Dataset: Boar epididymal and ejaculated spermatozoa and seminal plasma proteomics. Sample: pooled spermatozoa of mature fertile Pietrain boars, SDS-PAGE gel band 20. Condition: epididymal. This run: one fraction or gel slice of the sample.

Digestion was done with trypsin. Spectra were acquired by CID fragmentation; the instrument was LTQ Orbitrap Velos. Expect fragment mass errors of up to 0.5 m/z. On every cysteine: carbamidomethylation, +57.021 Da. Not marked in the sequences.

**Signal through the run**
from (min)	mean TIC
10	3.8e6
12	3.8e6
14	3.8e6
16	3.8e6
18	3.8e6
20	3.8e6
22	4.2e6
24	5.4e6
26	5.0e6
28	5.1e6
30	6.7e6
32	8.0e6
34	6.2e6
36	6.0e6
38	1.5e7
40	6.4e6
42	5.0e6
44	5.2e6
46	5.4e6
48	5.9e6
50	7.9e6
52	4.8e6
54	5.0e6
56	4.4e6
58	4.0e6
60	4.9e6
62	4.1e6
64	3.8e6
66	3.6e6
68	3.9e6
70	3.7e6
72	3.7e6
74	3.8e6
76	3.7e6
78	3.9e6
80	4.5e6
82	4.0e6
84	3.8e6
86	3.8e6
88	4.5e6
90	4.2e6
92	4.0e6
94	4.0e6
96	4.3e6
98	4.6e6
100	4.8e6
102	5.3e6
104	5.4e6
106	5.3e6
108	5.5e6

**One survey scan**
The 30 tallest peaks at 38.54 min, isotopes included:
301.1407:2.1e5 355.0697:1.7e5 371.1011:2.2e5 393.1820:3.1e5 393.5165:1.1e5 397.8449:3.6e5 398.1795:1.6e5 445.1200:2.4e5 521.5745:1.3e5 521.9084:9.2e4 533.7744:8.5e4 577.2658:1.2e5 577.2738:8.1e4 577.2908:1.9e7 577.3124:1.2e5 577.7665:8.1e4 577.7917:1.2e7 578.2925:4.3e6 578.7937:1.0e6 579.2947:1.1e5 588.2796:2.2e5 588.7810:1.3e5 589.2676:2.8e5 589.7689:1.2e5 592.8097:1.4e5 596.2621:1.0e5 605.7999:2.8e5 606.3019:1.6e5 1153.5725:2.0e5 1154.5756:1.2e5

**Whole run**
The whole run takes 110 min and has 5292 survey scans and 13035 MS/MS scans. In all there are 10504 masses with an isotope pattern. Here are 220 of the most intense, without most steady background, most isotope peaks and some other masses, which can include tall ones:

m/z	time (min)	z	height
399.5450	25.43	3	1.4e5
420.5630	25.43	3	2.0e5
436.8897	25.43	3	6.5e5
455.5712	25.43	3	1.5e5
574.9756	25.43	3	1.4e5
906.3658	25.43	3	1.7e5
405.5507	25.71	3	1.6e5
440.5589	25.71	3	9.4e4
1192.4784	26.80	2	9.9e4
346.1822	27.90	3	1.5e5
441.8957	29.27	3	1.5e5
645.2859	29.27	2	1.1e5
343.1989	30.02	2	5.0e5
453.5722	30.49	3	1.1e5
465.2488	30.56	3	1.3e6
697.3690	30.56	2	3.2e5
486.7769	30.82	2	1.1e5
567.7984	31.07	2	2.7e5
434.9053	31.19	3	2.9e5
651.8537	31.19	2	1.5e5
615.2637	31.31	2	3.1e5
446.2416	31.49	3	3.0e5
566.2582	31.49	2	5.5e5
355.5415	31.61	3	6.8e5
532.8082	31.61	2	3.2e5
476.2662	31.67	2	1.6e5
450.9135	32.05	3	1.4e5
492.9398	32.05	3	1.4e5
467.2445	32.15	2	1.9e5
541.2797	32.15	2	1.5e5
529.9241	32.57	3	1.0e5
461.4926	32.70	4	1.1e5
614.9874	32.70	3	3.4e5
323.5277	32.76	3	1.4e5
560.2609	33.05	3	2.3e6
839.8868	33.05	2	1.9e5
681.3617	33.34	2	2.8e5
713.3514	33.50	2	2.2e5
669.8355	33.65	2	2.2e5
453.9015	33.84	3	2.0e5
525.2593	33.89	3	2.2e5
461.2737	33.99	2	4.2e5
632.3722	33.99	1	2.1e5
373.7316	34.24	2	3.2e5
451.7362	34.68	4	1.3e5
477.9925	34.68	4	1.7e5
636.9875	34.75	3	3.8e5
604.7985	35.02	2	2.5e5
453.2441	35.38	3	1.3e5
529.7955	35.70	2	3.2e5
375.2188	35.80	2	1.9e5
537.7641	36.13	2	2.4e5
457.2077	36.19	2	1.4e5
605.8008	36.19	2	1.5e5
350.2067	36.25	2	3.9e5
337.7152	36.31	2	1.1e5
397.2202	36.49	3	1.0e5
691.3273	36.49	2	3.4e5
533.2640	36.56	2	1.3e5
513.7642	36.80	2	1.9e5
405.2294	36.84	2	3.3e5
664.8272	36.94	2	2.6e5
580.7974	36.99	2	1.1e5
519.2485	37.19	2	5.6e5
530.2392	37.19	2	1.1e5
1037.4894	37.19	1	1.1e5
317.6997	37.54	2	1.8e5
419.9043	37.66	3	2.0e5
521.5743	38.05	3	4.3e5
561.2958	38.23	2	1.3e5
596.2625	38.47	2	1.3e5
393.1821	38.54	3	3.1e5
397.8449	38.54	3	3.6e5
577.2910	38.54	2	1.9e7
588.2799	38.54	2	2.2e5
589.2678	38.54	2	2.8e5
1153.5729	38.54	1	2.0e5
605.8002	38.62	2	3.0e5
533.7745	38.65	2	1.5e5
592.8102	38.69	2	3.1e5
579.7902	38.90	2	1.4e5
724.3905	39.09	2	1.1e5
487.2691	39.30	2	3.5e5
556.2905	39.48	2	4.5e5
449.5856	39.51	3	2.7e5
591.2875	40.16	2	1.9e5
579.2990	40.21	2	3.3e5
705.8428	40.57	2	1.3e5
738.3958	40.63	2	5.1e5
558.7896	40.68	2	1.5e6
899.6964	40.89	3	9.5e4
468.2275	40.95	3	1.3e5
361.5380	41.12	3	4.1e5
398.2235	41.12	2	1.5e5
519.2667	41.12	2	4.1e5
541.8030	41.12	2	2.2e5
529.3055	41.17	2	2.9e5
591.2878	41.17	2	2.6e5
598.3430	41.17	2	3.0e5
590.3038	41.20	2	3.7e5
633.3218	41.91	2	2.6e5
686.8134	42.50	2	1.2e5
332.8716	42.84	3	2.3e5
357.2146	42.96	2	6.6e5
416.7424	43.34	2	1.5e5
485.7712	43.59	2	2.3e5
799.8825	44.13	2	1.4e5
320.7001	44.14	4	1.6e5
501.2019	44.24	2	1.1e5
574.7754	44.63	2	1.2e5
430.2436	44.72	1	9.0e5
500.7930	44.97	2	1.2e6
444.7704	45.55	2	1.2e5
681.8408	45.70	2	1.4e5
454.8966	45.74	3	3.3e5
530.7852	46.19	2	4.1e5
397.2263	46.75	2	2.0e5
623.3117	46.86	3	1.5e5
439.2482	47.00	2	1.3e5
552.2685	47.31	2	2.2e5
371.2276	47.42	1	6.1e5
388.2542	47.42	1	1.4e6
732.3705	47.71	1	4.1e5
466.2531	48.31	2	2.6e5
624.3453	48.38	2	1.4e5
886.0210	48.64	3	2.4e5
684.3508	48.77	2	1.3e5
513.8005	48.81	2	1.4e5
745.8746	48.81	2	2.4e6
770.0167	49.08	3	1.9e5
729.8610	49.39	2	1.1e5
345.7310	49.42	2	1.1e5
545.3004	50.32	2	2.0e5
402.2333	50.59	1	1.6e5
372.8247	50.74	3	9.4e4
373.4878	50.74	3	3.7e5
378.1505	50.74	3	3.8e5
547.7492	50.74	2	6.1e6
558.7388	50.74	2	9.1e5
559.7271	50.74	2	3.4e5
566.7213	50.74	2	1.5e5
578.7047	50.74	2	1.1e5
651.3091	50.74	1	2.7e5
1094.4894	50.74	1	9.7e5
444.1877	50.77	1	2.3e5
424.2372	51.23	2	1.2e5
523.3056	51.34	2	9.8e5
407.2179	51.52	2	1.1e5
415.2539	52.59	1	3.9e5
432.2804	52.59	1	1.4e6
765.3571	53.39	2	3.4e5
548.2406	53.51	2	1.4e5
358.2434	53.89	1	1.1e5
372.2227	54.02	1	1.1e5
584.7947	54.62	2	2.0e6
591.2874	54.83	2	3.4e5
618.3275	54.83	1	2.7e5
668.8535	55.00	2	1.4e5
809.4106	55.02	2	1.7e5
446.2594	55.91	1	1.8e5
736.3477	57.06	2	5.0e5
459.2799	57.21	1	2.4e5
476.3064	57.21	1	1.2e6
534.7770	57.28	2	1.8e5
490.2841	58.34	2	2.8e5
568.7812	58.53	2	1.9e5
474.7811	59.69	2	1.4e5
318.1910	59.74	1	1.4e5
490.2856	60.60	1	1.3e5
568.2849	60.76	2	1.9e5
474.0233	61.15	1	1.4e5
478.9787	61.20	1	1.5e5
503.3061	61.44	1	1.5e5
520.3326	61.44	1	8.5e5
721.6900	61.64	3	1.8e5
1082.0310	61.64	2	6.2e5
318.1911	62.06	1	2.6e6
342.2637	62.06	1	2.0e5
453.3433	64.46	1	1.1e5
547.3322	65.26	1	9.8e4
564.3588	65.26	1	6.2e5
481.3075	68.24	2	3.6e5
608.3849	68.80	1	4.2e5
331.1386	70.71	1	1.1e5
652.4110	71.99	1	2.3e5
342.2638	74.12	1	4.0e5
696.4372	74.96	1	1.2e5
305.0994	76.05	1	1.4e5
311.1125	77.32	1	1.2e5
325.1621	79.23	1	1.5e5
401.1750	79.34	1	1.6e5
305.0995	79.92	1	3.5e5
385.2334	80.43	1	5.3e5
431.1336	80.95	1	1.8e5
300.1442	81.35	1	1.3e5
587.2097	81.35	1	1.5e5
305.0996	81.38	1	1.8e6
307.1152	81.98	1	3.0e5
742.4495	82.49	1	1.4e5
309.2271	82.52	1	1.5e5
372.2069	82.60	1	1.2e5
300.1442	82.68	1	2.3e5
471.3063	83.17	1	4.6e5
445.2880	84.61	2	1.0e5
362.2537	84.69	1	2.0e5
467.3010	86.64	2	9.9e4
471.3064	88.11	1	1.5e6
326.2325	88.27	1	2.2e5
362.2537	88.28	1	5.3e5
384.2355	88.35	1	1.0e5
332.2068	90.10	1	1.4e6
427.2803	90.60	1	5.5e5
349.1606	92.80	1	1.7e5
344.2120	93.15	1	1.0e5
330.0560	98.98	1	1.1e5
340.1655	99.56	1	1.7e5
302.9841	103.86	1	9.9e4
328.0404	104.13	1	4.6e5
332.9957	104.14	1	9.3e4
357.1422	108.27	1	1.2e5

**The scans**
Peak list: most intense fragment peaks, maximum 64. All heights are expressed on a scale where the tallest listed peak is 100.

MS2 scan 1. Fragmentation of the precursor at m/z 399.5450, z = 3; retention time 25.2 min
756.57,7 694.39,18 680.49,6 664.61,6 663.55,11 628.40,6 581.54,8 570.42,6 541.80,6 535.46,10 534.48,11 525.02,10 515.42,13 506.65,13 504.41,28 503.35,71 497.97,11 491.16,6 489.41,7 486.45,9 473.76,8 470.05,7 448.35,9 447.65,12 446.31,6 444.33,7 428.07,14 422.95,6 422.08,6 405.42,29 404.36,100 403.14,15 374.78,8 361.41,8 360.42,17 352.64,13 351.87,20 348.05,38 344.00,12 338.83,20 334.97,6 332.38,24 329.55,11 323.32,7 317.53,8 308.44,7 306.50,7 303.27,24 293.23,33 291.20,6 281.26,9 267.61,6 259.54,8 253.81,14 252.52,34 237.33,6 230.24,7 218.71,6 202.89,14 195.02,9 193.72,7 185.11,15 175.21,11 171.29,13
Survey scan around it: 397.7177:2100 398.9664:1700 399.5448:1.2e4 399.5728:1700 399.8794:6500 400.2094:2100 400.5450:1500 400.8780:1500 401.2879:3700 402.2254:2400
Explained peaks: y1 at 175.21, y2 at 303.27, y3 at 404.36, y3^2 at 202.89, y4 at 503.35, y4^2 at 252.52, y5^2 at 332.38, b2 at 185.11, b5 at 534.48, b6 at 694.39, b6^2 at 348.05, y3 M+1 at 405.42, y4 M+1 at 504.41
Possible sequences:
1. SPHVLCVTQR 0.99

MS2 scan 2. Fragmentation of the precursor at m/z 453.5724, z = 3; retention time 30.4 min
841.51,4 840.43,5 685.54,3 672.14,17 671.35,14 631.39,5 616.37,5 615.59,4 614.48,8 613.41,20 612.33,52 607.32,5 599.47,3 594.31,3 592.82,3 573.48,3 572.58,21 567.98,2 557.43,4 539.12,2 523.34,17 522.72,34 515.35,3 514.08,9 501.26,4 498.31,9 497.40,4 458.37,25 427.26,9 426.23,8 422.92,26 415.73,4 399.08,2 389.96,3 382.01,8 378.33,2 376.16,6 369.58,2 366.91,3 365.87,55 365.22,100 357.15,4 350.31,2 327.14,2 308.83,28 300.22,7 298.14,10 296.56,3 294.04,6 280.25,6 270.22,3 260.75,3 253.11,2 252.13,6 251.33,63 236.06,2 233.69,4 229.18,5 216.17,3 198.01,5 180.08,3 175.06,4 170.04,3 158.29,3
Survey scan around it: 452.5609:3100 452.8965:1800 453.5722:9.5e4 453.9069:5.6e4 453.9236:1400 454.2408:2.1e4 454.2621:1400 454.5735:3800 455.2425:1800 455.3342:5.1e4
Explained peaks: y1 at 175.06, y4 at 501.26, y4^2 at 251.33, y5 at 616.37, y5^2 at 308.83, y6^2 at 365.22, y7^2 at 422.92, y9^2 at 522.72, y10^2 at 572.58, y10^3 at 382.01, b2 at 216.17, b11^2 at 592.82, b3-17 at 298.14, b5-17 at 498.31, b6-18 at 612.33, b4-18 or y3-18 at 426.23, y3-17 or b4-17 at 427.26, y8^2 or b9^2 at 458.37, b6-18 M+1 at 613.41
Possible sequences:
1. QSVEADIN[Deamidated]GLRR 0.98

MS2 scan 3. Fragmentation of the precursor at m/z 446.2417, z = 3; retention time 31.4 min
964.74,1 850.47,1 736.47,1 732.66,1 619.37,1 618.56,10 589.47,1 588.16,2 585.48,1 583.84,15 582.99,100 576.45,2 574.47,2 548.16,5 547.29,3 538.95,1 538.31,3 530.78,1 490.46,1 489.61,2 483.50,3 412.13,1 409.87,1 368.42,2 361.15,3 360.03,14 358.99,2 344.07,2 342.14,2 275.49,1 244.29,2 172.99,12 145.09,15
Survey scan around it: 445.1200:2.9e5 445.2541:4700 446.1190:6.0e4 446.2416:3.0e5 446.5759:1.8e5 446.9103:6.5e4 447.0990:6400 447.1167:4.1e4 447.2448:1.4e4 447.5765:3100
Explained peaks: y9^2 at 547.29, y10^2 at 582.99, y11^2 at 618.56, b2 at 172.99, y9-18^2 at 538.31, a2 at 145.09
Possible sequences:
1. TAAENDFVTLKK 0.99

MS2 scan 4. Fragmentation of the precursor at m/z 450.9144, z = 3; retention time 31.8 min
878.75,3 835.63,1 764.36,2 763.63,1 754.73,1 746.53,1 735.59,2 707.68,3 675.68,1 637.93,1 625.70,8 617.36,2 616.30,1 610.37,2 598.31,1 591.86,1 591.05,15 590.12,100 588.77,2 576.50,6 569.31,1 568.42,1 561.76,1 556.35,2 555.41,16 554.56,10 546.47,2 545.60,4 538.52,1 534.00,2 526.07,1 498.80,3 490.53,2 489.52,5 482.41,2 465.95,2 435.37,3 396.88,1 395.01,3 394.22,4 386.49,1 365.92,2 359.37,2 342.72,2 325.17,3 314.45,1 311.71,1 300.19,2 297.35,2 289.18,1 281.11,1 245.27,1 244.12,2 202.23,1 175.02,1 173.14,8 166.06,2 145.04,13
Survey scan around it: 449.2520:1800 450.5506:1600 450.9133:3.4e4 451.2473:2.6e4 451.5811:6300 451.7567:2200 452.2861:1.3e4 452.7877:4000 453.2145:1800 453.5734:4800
Explained peaks: y4 at 489.52, y9^2 at 554.56, y10^2 at 590.12, y11^2 at 625.70, b2 at 173.14, b3 at 244.12, b9^2 at 482.41, a2 at 145.04
Possible sequences:
1. TAAENEFVTLKK 0.99

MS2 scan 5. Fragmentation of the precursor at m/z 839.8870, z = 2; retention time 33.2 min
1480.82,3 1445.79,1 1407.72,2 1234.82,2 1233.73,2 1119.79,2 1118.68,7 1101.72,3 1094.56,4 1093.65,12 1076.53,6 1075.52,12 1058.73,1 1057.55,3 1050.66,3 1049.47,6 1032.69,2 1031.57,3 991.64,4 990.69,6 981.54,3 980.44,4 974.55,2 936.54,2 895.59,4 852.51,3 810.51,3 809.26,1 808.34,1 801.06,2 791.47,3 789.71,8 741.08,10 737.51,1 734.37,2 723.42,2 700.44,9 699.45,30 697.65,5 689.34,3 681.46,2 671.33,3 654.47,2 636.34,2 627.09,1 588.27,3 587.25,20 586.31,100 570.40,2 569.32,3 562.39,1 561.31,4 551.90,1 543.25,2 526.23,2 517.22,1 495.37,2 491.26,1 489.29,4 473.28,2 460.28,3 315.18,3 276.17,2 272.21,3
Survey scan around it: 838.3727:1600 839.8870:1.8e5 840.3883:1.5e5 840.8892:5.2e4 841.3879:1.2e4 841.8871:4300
Explained peaks: y2 at 272.21, y4 at 489.29, y5 at 586.31, y6 at 699.45, y8 at 990.69, y9 at 1118.68, y10 at 1233.73, y11^2 at 697.65, y12 at 1480.82, y12^2 at 741.08, b5 at 561.31, b6 at 689.34, b7 at 852.51, b8 at 980.44, b9 at 1093.65, b12 at 1407.72, y5-17 at 569.32, y6-18 at 681.46, y7-17 at 810.51, y9-17 at 1101.72, b5-18 at 543.25, b6-18 at 671.33, b9-18 at 1075.52, b5 M+1 at 562.39, y5 M+1 at 587.25, y6 M+1 at 700.44, b8 M+1 at 981.54, y8 M+1 at 991.64, b9 M+1 at 1094.56, y9 M+1 at 1119.79, y10 M+1 at 1234.82
Possible sequences:
1. TPSCDQYKLPGCPR 0.99

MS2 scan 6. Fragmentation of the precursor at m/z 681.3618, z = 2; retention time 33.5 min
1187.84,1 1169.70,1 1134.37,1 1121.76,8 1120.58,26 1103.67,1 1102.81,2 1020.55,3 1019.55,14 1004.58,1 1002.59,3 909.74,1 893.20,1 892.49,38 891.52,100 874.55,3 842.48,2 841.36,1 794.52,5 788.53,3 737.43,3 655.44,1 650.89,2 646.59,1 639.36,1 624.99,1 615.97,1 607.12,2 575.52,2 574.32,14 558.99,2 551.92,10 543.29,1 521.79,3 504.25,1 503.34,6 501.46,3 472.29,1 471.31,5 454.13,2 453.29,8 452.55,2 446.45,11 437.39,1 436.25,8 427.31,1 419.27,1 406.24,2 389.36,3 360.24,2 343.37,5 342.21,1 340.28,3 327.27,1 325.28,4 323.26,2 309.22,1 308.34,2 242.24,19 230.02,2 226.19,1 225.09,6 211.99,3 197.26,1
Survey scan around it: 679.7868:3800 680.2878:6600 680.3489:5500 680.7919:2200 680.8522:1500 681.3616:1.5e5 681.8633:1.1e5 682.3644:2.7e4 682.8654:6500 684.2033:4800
Explained peaks: y3 at 389.36, y4 at 503.34, y5 at 574.32, y6 at 737.43, y7 at 794.52, y8 at 891.52, y8^2 at 446.45, y9 at 1019.55, y10 at 1120.58, b2 at 242.24, b3 at 343.37, b4 at 471.31, b7 at 788.53, y8-17 at 874.55, y9-17 at 1002.59, y9-18^2 at 501.46, y10-18^2 at 551.92, b2-17 at 225.09, b3-18 at 325.28, b4-18 at 453.29, b4 M+1 at 472.29, y4 M+1 at 504.25, y5 M+1 at 575.52, y8 M+1 at 892.49, y9 M+1 at 1020.55, y10 M+1 at 1121.76
Possible sequences:
1. IQTQPGYANTLR 0.99

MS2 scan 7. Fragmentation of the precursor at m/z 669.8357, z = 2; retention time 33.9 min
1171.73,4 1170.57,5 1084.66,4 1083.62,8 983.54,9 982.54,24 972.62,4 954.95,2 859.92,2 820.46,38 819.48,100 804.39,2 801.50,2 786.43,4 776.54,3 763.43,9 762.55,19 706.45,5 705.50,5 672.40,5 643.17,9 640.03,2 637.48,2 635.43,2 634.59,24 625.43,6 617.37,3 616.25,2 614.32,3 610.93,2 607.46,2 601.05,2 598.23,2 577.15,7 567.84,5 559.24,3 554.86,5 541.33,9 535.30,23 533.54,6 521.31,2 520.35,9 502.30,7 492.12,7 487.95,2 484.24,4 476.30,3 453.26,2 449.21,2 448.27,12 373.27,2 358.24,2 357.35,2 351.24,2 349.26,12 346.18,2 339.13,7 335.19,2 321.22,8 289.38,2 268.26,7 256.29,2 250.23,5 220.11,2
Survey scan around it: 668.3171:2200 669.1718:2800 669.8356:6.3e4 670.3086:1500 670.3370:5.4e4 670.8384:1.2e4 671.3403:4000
Explained peaks: y3 at 349.26, y4 at 448.27, y5 at 535.30, y7 at 705.50, y8 at 762.55, y9 at 819.48, y10 at 982.54, y11 at 1083.62, y12 at 1170.57, y13^2 at 634.59, b3 at 256.29, b5 at 520.35, b9 at 804.39, y9-18 at 801.50, b5-18 at 502.30, b6-18 at 559.24, b7-17 at 617.37, b9-18 at 786.43, b11-18 at 972.62, a9 at 776.54, y4 M+1 at 449.21, b5 M+1 at 521.31, y8 M+1 at 763.43, y9 M+1 at 820.46, y10 M+1 at 983.54, y11 M+1 at 1084.66, y12 M+1 at 1171.73
Possible sequences:
1. APSTYGGGLSVSSR 0.99

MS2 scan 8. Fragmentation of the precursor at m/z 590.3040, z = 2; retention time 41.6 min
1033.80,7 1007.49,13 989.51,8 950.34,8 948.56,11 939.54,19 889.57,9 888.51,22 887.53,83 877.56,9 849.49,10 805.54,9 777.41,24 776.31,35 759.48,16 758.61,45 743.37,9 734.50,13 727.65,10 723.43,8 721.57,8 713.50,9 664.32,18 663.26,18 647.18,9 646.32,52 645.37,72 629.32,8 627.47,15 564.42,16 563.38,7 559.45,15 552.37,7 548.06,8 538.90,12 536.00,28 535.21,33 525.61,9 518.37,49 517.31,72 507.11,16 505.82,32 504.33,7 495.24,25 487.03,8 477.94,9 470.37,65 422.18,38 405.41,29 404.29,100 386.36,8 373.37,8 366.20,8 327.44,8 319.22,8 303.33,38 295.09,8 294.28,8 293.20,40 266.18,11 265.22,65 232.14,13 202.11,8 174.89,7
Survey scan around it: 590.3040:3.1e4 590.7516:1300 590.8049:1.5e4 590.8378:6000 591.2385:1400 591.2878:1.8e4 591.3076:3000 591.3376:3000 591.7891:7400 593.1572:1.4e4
Explained peaks: y1 at 174.89, y2 at 232.14, y3 at 303.33, y4 at 404.29, y5 at 517.31, y6 at 645.37, y7 at 758.61, y8 at 887.53, b2 at 293.20, b3 at 422.18, b4 at 535.21, b5 at 663.26, b6 at 776.31, b7 at 877.56, b8 at 948.56, y4-18 at 386.36, y6-18 at 627.47, a2 at 265.22, y4 M+1 at 405.41, y7 M+1 at 759.48, y8 M+1 at 888.51
Possible sequences:
1. YEELQITAGR 0.99

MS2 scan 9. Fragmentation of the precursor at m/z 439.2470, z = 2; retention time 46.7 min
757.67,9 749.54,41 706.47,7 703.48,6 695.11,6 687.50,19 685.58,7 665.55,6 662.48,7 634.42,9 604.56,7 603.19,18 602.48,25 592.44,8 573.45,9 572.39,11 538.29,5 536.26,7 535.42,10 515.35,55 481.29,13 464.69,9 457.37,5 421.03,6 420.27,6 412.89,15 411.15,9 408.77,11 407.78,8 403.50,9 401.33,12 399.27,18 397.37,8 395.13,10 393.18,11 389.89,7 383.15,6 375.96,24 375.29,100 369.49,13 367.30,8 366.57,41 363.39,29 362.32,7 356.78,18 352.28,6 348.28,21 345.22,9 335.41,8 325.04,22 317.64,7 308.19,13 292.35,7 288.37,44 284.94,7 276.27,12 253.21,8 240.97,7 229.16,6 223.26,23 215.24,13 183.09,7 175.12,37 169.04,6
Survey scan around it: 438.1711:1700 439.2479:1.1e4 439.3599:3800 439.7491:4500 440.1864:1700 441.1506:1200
Explained peaks: y1 at 175.12, y2 at 288.37, y3 at 401.33, y4 at 515.35, y5 at 602.48, y6 at 749.54, y6^2 at 375.29, b3 at 276.27, b4 at 363.39, b7 at 703.48, b4-18 at 345.22, b6-18 at 572.39, b7-18 at 685.58
Possible sequences:
1. GAFSNILR 0.99

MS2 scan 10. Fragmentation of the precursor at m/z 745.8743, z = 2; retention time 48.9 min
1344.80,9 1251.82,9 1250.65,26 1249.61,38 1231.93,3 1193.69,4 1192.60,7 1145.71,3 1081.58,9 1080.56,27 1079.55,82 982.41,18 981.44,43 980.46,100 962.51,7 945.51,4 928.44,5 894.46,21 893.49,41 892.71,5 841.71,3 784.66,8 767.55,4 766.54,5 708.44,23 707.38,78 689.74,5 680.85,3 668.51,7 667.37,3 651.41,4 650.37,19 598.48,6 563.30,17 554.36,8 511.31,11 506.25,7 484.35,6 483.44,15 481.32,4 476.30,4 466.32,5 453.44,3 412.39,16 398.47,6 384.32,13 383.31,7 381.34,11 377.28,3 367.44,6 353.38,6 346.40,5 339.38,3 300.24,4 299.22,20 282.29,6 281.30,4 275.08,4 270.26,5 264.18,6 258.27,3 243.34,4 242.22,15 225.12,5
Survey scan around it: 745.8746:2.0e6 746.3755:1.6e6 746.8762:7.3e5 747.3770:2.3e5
Explained peaks: y3 at 346.40, y4 at 506.25, y5 at 563.30, y6 at 650.37, y7 at 707.38, y8 at 893.49, y9 at 980.46, y10 at 1079.55, y11 at 1192.60, y12 at 1249.61, b2 at 242.22, b3 at 299.22, b4 at 412.39, b5 at 511.31, b6 at 598.48, b9 at 928.44, b11 at 1145.71, b13 at 1344.80, y2-17 at 258.27, y9-18 at 962.51, b2-17 at 225.12, b3-18 at 281.30, b3-17 at 282.29, b7-18 at 766.54, a4 at 384.32, a5 at 483.44, y6 M+1 at 651.41, y7 M+1 at 708.44, y8 M+1 at 894.46, y9 M+1 at 981.44, y10 M+1 at 1080.56, y11 M+1 at 1193.69, y12 M+1 at 1250.65
Possible sequences:
1. LQGIVSWGSGCAQK 0.99

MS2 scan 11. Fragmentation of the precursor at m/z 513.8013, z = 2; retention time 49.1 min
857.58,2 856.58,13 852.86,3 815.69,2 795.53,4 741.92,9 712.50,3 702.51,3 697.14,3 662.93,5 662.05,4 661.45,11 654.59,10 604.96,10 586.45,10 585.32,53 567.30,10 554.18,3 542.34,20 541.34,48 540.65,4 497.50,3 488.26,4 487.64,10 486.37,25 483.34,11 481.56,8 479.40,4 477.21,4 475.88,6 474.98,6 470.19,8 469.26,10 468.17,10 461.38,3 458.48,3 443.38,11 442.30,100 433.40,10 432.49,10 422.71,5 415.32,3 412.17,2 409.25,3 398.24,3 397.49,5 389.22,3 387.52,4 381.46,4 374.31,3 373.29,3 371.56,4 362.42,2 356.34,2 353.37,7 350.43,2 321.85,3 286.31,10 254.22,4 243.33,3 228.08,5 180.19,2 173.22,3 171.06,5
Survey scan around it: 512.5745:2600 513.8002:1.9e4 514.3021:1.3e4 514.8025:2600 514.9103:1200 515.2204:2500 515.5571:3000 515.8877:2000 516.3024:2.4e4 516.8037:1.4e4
Explained peaks: y4 at 442.30, y5 at 541.34, y6 at 654.59, y8 at 856.58, b2 at 171.06, b3 at 286.31, b4 at 373.29, b5 at 486.37, b6 at 585.32, b8 at 795.53, b6-18 at 567.30, y4 M+1 at 443.38, y5 M+1 at 542.34, b6 M+1 at 586.45, y8 M+1 at 857.58
Possible sequences:
1. AVDSLVPIGR 0.99

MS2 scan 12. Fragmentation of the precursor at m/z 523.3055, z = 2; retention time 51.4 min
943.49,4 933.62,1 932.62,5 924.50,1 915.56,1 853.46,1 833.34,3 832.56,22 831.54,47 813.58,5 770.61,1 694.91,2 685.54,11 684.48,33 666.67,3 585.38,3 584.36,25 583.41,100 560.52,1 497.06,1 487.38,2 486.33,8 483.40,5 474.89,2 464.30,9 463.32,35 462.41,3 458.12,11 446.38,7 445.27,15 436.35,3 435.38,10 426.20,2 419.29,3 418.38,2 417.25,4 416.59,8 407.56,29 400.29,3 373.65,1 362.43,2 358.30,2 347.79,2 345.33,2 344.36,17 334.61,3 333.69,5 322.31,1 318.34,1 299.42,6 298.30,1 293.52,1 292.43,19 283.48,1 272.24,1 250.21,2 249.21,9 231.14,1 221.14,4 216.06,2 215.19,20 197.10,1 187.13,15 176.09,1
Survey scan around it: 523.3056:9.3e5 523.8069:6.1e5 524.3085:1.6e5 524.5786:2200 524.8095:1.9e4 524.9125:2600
Explained peaks: y4 at 486.33, y5 at 583.41, y5^2 at 292.43, y6 at 684.48, y7 at 831.54, y7^2 at 416.59, y8 at 932.62, b2 at 215.19, b4 at 463.32, y7-18 at 813.58, b3-18 at 344.36, b4-18 at 445.27, a2 at 187.13, a4 at 435.38, b4 M+1 at 464.30, y4 M+1 at 487.38, y5 M+1 at 584.36, y6 M+1 at 685.54, y7 M+1 at 832.56, y8 M+1 at 933.62
Possible sequences:
1. ITFTPPLTR 0.99

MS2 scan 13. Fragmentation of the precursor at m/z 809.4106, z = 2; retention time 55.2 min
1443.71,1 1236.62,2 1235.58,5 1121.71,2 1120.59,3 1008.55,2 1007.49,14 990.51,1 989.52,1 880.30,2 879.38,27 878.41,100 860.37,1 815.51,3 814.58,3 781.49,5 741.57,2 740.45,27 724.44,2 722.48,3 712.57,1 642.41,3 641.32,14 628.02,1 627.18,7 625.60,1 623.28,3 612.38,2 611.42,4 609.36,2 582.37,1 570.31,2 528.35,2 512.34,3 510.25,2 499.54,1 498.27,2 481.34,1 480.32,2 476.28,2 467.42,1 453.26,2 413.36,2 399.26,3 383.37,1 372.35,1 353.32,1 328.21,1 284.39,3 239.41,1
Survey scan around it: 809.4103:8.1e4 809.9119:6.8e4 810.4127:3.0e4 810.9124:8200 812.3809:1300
Explained peaks: y4 at 476.28, y5 at 623.28, y7 at 781.49, y8 at 878.41, y9 at 1007.49, y10 at 1120.59, y11 at 1235.58, b3 at 284.39, b5 at 498.27, b6 at 611.42, b7 at 740.45, b14 at 1443.71, y11-18^2 at 609.36, b5-18 at 480.32, b7-18 at 722.48, b6 M+1 at 612.38, b7 M+1 at 741.57, y8 M+1 at 879.38, y9 M+1 at 1008.55, y10 M+1 at 1121.71, y11 M+1 at 1236.62
Possible sequences:
1. AVLVDLEPGTM[Oxidation]DSVR 0.99

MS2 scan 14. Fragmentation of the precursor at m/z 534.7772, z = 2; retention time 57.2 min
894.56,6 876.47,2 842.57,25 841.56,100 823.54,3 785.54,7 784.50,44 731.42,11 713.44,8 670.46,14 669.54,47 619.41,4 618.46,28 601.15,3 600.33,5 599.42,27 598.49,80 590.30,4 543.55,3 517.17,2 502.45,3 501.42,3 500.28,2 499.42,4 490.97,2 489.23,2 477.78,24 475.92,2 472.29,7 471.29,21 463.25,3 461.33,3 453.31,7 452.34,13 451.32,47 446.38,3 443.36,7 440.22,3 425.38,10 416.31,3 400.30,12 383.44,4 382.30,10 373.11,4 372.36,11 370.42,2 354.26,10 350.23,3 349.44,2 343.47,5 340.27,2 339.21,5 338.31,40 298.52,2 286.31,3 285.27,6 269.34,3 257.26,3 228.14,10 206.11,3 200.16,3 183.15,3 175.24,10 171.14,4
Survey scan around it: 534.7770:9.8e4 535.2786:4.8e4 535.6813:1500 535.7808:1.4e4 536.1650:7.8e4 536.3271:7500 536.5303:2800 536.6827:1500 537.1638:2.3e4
Explained peaks: y1 at 175.24, y2 at 338.31, y3 at 451.32, y4 at 598.49, y5 at 669.54, y6 at 784.50, y7 at 841.56, y8^2 at 477.78, b3 at 228.14, b4 at 285.27, b5 at 400.30, b6 at 471.29, b7 at 618.46, b8 at 731.42, b9 at 894.56, y7-18 at 823.54, b5-18 at 382.30, b8-18 at 713.44, b9-18 at 876.47, a3 at 200.16, a4 at 257.26, a6 at 443.36, y3 M+1 at 452.34, b6 M+1 at 472.29, y4 M+1 at 599.42, b7 M+1 at 619.41, y5 M+1 at 670.46, y6 M+1 at 785.54, y7 M+1 at 842.57
Possible sequences:
1. GGIGDAFLYR 0.99

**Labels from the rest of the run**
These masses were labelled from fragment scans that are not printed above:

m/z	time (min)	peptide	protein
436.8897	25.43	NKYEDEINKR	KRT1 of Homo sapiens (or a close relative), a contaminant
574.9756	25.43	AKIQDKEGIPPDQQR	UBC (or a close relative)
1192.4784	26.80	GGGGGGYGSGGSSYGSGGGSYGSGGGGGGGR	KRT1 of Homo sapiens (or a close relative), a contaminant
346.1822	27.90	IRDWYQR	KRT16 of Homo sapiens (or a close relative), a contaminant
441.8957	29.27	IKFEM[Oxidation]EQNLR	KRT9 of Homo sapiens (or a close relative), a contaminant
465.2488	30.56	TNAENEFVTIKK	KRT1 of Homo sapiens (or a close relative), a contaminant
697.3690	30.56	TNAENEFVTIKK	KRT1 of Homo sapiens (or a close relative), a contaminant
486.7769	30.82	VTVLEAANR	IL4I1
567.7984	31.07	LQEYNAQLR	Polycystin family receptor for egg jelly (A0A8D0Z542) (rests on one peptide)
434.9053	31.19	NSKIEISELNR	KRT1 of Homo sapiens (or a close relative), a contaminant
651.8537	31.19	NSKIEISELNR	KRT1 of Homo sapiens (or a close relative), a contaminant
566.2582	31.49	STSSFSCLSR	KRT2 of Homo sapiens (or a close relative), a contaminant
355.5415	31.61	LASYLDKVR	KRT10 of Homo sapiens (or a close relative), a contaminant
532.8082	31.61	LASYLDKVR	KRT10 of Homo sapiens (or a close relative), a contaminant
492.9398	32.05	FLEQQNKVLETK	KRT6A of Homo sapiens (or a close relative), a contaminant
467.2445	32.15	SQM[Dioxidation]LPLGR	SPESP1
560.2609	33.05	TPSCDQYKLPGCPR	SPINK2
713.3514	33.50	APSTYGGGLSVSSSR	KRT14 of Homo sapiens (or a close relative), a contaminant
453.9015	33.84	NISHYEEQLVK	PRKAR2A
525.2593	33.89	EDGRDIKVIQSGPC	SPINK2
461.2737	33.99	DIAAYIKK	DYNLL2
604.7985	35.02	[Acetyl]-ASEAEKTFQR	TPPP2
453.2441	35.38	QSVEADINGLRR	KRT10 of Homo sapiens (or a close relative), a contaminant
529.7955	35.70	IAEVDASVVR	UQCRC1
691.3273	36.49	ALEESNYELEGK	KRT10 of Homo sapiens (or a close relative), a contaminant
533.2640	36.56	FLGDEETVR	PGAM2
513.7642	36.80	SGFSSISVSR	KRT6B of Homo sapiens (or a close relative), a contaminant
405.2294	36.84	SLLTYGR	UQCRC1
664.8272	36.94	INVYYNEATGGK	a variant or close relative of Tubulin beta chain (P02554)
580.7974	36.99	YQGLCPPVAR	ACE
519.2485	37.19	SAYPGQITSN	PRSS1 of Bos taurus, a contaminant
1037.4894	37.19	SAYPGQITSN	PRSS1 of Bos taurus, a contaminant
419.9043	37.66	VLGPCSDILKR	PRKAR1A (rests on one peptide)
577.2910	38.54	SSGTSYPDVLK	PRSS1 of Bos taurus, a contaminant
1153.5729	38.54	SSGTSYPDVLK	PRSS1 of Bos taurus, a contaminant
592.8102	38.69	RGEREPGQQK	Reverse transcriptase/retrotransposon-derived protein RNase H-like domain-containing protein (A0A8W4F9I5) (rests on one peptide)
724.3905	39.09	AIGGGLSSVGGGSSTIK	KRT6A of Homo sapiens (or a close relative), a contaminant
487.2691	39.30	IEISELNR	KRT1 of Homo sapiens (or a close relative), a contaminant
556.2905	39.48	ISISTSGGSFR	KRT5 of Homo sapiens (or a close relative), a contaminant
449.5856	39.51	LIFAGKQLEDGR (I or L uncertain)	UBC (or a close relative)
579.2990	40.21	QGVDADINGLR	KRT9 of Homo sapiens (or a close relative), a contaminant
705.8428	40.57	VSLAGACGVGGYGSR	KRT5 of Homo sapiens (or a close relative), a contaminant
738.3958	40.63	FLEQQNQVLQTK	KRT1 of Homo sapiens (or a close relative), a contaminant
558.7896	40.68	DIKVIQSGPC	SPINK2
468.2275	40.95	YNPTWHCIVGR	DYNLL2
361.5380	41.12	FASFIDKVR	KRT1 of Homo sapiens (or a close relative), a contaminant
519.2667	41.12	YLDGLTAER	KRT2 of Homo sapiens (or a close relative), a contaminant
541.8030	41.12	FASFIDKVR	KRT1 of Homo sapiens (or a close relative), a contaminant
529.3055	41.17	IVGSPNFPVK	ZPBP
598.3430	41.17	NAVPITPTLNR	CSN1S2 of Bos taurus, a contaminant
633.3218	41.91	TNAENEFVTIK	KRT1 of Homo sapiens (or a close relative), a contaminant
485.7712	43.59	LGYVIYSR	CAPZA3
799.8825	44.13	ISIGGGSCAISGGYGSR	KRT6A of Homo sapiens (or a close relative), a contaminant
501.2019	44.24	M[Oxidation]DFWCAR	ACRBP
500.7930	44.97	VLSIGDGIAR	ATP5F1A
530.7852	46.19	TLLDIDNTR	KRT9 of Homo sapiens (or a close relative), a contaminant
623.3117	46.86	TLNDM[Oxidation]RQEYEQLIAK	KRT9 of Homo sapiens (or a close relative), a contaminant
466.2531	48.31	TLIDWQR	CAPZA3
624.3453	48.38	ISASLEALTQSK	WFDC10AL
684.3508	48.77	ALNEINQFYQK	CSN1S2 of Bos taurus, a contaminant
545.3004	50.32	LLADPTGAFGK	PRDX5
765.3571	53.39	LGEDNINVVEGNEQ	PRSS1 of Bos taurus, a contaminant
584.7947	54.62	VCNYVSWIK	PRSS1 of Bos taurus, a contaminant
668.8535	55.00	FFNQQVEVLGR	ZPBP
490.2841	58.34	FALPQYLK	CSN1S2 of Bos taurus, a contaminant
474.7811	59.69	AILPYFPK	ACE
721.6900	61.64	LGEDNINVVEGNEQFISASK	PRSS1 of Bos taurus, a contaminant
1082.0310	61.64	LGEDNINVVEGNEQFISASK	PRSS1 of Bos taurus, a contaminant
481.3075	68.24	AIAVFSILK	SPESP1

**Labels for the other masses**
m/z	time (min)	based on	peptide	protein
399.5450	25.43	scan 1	SPHVLCVTQR	ZPBP
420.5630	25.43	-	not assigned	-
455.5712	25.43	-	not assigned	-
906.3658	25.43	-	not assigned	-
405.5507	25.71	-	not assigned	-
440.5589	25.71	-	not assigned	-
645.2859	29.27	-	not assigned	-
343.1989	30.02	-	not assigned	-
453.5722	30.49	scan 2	QSVEADIN[Deamidated]GLRR	KRT10 of Homo sapiens (or a close relative), a contaminant
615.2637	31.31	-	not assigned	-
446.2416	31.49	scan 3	TAAENDFVTLKK	KRT2 of Homo sapiens (or a close relative), a contaminant
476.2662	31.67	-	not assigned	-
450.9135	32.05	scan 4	TAAENEFVTLKK	KRT6A of Homo sapiens (or a close relative), a contaminant
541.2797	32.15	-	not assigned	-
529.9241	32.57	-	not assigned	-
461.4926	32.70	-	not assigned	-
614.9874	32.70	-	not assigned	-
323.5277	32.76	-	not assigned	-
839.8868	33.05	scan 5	TPSCDQYKLPGCPR	SPINK2
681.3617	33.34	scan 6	IQTQPGYANTLR	SLC25A3
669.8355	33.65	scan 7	APSTYGGGLSVSSR	KRT16 of Homo sapiens (or a close relative), a contaminant
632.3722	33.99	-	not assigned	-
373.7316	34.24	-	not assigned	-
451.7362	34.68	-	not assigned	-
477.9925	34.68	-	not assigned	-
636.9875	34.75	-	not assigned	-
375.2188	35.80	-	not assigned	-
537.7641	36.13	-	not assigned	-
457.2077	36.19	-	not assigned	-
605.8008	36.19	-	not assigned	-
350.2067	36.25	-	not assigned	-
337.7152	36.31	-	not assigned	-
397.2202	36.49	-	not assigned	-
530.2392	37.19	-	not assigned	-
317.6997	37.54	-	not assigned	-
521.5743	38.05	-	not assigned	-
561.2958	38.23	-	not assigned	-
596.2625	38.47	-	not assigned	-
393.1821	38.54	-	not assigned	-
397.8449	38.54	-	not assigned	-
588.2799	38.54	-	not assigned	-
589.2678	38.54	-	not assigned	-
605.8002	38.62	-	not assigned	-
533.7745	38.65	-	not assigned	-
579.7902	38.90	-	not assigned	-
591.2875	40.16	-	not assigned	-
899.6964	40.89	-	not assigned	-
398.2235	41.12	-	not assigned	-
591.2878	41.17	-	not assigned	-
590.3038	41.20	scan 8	YEELQITAGR	KRT1 of Homo sapiens (or a close relative), a contaminant
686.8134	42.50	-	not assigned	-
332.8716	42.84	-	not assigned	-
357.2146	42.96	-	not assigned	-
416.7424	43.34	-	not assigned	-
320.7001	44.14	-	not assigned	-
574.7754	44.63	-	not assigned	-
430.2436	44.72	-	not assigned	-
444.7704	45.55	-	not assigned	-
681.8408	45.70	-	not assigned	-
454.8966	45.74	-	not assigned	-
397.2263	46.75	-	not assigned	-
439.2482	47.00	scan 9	GAFSNILR	SLC25A31
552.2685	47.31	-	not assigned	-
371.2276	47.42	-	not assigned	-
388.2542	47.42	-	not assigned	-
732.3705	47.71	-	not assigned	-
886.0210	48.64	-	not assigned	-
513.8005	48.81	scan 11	AVDSLVPIGR	ATP5F1A
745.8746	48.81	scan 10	LQGIVSWGSGCAQK	PRSS1 of Bos taurus, a contaminant
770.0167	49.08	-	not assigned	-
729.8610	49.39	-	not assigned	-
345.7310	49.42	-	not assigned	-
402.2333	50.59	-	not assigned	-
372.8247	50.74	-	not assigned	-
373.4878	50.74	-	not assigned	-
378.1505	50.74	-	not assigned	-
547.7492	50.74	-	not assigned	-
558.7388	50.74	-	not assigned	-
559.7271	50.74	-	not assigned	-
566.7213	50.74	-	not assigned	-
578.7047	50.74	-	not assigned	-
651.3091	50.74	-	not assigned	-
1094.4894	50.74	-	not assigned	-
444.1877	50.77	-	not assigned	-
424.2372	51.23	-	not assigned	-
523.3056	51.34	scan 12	ITFTPPLTR	IL4I1
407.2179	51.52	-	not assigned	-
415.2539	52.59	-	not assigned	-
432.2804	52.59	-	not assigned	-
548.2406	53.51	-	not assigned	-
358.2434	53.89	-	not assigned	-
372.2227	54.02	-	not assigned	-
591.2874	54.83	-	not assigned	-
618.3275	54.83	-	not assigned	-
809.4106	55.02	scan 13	AVLVDLEPGTM[Oxidation]DSVR	a variant or close relative of Tubulin beta chain (P02554)
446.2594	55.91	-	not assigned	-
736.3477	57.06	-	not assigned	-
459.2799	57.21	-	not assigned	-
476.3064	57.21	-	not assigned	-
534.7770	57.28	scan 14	GGIGDAFLYR	COX7A2
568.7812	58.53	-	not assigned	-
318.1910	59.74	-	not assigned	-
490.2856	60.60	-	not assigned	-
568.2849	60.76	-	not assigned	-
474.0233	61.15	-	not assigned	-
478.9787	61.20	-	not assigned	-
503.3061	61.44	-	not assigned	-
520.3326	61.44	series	likely an ethoxylated polymer, one of a series 44.026 Da apart in neutral mass	-
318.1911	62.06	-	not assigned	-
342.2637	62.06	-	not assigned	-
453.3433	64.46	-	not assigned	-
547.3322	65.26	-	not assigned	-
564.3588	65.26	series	likely an ethoxylated polymer, one of a series 44.026 Da apart in neutral mass	-
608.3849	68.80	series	likely an ethoxylated polymer, one of a series 44.026 Da apart in neutral mass	-
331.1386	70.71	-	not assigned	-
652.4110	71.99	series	likely an ethoxylated polymer, one of a series 44.026 Da apart in neutral mass	-
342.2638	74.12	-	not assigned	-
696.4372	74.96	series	likely an ethoxylated polymer, one of a series 44.026 Da apart in neutral mass	-
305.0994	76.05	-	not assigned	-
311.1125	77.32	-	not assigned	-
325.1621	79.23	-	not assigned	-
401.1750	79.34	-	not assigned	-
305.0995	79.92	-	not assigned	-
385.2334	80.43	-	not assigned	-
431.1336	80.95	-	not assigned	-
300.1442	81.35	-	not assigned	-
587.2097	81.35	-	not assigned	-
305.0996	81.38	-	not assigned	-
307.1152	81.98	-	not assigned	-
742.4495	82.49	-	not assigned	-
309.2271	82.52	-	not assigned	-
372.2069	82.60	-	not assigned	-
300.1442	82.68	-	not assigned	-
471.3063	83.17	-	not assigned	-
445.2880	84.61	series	likely an ethoxylated polymer, one of a series 44.026 Da apart in neutral mass	-
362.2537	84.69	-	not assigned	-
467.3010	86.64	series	likely an ethoxylated polymer, one of a series 44.026 Da apart in neutral mass	-
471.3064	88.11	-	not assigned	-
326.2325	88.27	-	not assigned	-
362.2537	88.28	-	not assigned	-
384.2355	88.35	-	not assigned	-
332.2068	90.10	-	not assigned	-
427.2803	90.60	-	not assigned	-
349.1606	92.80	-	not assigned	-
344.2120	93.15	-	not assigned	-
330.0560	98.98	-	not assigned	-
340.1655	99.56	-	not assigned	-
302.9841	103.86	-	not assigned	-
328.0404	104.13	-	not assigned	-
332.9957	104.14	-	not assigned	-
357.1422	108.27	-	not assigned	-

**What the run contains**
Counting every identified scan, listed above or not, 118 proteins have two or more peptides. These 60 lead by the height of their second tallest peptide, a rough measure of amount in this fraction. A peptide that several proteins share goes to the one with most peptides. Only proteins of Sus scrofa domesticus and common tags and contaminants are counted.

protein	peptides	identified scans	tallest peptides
Serine protease 1 (PRSS1, P00760, Bos taurus), a common contaminant	11	136	1.9e7 2.4e6 2.0e6
Serine protease inhibitor Kazal-type 1 (SPINK2, A0A4X1TSF7)	5	48	2.3e6 1.5e6 2.2e5
Keratin, type II cytoskeletal 1 (KRT1, P04264, Homo sapiens), a common contaminant	24	124	3.2e6 1.3e6 6.5e5
Keratin, type II cytoskeletal 2 epidermal (KRT2, P35908, Homo sapiens), a common contaminant	9	49	9.0e5 5.5e5 4.1e5
Keratin, type I cytoskeletal 10 (KRT10, P13645, Homo sapiens), a common contaminant	16	67	6.8e5 3.4e5 3.0e5
Keratin, type I cytoskeletal 9 (KRT9, P35527, Homo sapiens), a common contaminant	13	41	4.1e5 3.3e5 1.5e5
Cytochrome b-c1 complex subunit 1, mitochondrial (UQCRC1, A0A4X1T0P2)	5	17	3.3e5 3.2e5 9.7e4
Alpha-S2-casein (CSN1S2, P02663, Bos taurus), a common contaminant	5	20	3.0e5 2.8e5 1.3e5
Polyubiquitin-C (UBC, P0CG68) (or a close relative)	5	29	4.1e5 2.7e5 1.4e5
F-actin-capping protein subunit alpha (CAPZA3, A0A8D0M9B4)	4	12	2.6e5 2.3e5 1.5e4
Sperm equatorial segment protein 1 (SPESP1, A0A8D1HK53)	4	11	3.6e5 1.9e5 5.0e4
Tubulin beta chain (P02554) (or a close relative)	11	49	2.6e5 1.7e5 1.3e5
Keratin, type II cytoskeletal 6A (KRT6A, P02538, Homo sapiens), a common contaminant	12	52	3.2e5 1.6e5 1.4e5
Keratin, type I cytoskeletal 16 (KRT16, P08779, Homo sapiens), a common contaminant	10	23	2.2e5 1.5e5 7.6e4
ATP synthase subunit beta (ATP5F1B, K7GLT8)	10	49	2.2e5 1.4e5 5.4e4
ATP synthase F(1) complex subunit alpha, mitochondrial (ATP5F1A, P80021)	9	22	1.2e6 1.4e5 7.5e4
Zona pellucida-binding protein 1 (ZPBP, Q29108)	5	16	2.9e5 1.4e5 1.4e5
Keratin, type II cytoskeletal 5 (KRT5, P13647, Homo sapiens), a common contaminant	5	19	4.5e5 1.3e5 8.6e4
Dynein light chain (DYNLL2, A0A4X1SKB8)	4	15	4.2e5 1.3e5 8.7e4
Peroxiredoxin-5 (PRDX5, A0A8D1M4N8)	8	29	2.0e5 1.1e5 3.0e4
Amine oxidase (IL4I1, A0A8D0TQD1)	7	23	9.8e5 1.1e5 5.5e4
Angiotensin-converting enzyme (ACE, F1RRW5)	5	17	1.4e5 1.1e5 6.5e4
Kappa-casein (CSN3, P02668, Bos taurus), a common contaminant	3	10	1.2e5 9.1e4 1.4e4
RAB2A, member RAS oncogene family (RAB2A, A0A0B8RSC2)	6	19	1.2e5 8.7e4 2.0e4
Keratin, type II cytoskeletal 6B (KRT6B, P04259, Homo sapiens), a common contaminant	3	10	1.9e5 6.9e4 5.4e4
Parkinson disease protein 7 homolog (PARK7, Q0R678)	4	8	3.2e5 6.2e4 3.2e4
Calicin (CCIN, F1ST87)	4	11	8.6e4 6.1e4 1.0e4
T-complex protein 1 subunit eta (A0A480KDY2)	6	11	7.9e4 5.8e4 2.6e4
10 kDa heat shock protein, mitochondrial (A0A8D1CMS5)	3	13	7.7e4 5.7e4 6300
ATP synthase subunit gamma (ATP5C1, A0A0B8RW24)	3	10	6.5e4 5.4e4 1.4e4
Tyrosine 3-monooxygenase/tryptophan 5-monooxygenase activation protein zeta (YWHAZ, A0A8D0K004)	3	11	8.5e4 5.3e4 5500
Acrosin (ACR, P08001)	7	24	5.8e4 4.8e4 2.0e4
ADP/ATP translocase (SLC25A31, F1RRA6)	6	14	1.3e5 4.5e4 3.6e4
Beta-lactoglobulin (LGB, P02754, Bos taurus), a common contaminant	4	10	6.6e4 4.5e4 9800
Cullin-associated and neddylation-dissociated 1 (CAND1, A0A0B8RT59)	6	12	6.5e4 4.3e4 1.7e4
Tubulin alpha-1B chain (TUBA1B, Q2XVP4)	5	9	2.6e5 3.8e4 1.7e4
T-complex protein 1 subunit delta (CCT4, A0A8D0WWU0)	5	15	5.6e4 3.7e4 3.1e4
Serine/threonine-protein phosphatase with EF-hands (PPEF1, A0A8D1HS82)	4	6	5.2e4 3.5e4 1.4e4
Hornerin (HRNR, Q86YZ3, Homo sapiens), a common contaminant	4	14	3.3e4 3.1e4 1.8e4
Prohibitin (PHB2, A0A5G2QT83)	6	12	3.5e4 3.1e4 2.1e4
Acyl-protein thioesterase 1 (LYPLA1, A0A0B8RTH9)	2	10	6.8e4 3.1e4
Junction plakoglobin (Jup, Q8WNW3)	8	12	4.4e4 2.9e4 1.6e4
Tubulin polymerization promoting protein family member 2 (TPPP2, A0A8D0QLY7)	6	22	2.5e5 2.8e4 2.2e4
L-lactate dehydrogenase (LDHAL6B, A0A0K0KW08)	4	9	5.9e4 2.8e4 2.0e4
Profilin (PFN3, K4IWU4)	3	9	5.8e4 2.6e4 8900
Malate dehydrogenase, mitochondrial (MDH2, P00346)	6	17	2.8e4 2.5e4 1.6e4
Solute carrier family 25 member 3 (SLC25A3, A0A287BGP7)	3	13	2.8e5 2.5e4 2.0e4
Pyruvate dehydrogenase E1 component subunit beta (PDHB, A0A4X1VHD7)	4	11	4.7e4 2.5e4 1.9e4
Cytochrome c oxidase subunit 4 (COX4I1, A0A5G2QPD2)	3	6	3.2e4 2.2e4 1.2e4
Glyceraldehyde-3-phosphate dehydrogenase (GAPDH, G3CKJ2)	2	3	2.9e4 2.1e4
F-actin-capping protein subunit beta (CAPZB, A0PFK7)	3	8	5.2e4 2.0e4 7100
Heat shock protein HSP 90-alpha (HSP90AA1, O02705)	4	7	4.4e4 2.0e4 1.9e4
ATP synthase peripheral stalk subunit OSCP, mitochondrial (ATP5PO, Q2EN81)	3	10	3.9e4 1.9e4 7500
Lysozyme like 4 (LYZL4, A0A8D1GZ77)	2	8	6.8e4 1.9e4
Trifunctional enzyme subunit beta, mitochondrial (HADHB, A0A8D1ME30)	2	4	2.2e4 1.9e4
NADH dehydrogenase [ubiquinone] 1 alpha subcomplex subunit 2 (A0A4X1SGR8)	2	4	3.6e4 1.9e4
Cytochrome c oxidase subunit 5A, mitochondrial (COX5A, A0A4X1TPC0)	2	4	1.9e4 1.8e4
WAP domain-containing protein (WFDC10AL, A0A8D0J2P9)	2	9	1.4e5 1.7e4
Aspartate aminotransferase, mitochondrial (GOT2, P00506)	2	5	5.3e4 1.7e4
NADH dehydrogenase [ubiquinone] 1 beta subcomplex subunit 4 (NDUFB4, A0A8D1I4J9)	2	4	1.8e4 1.7e4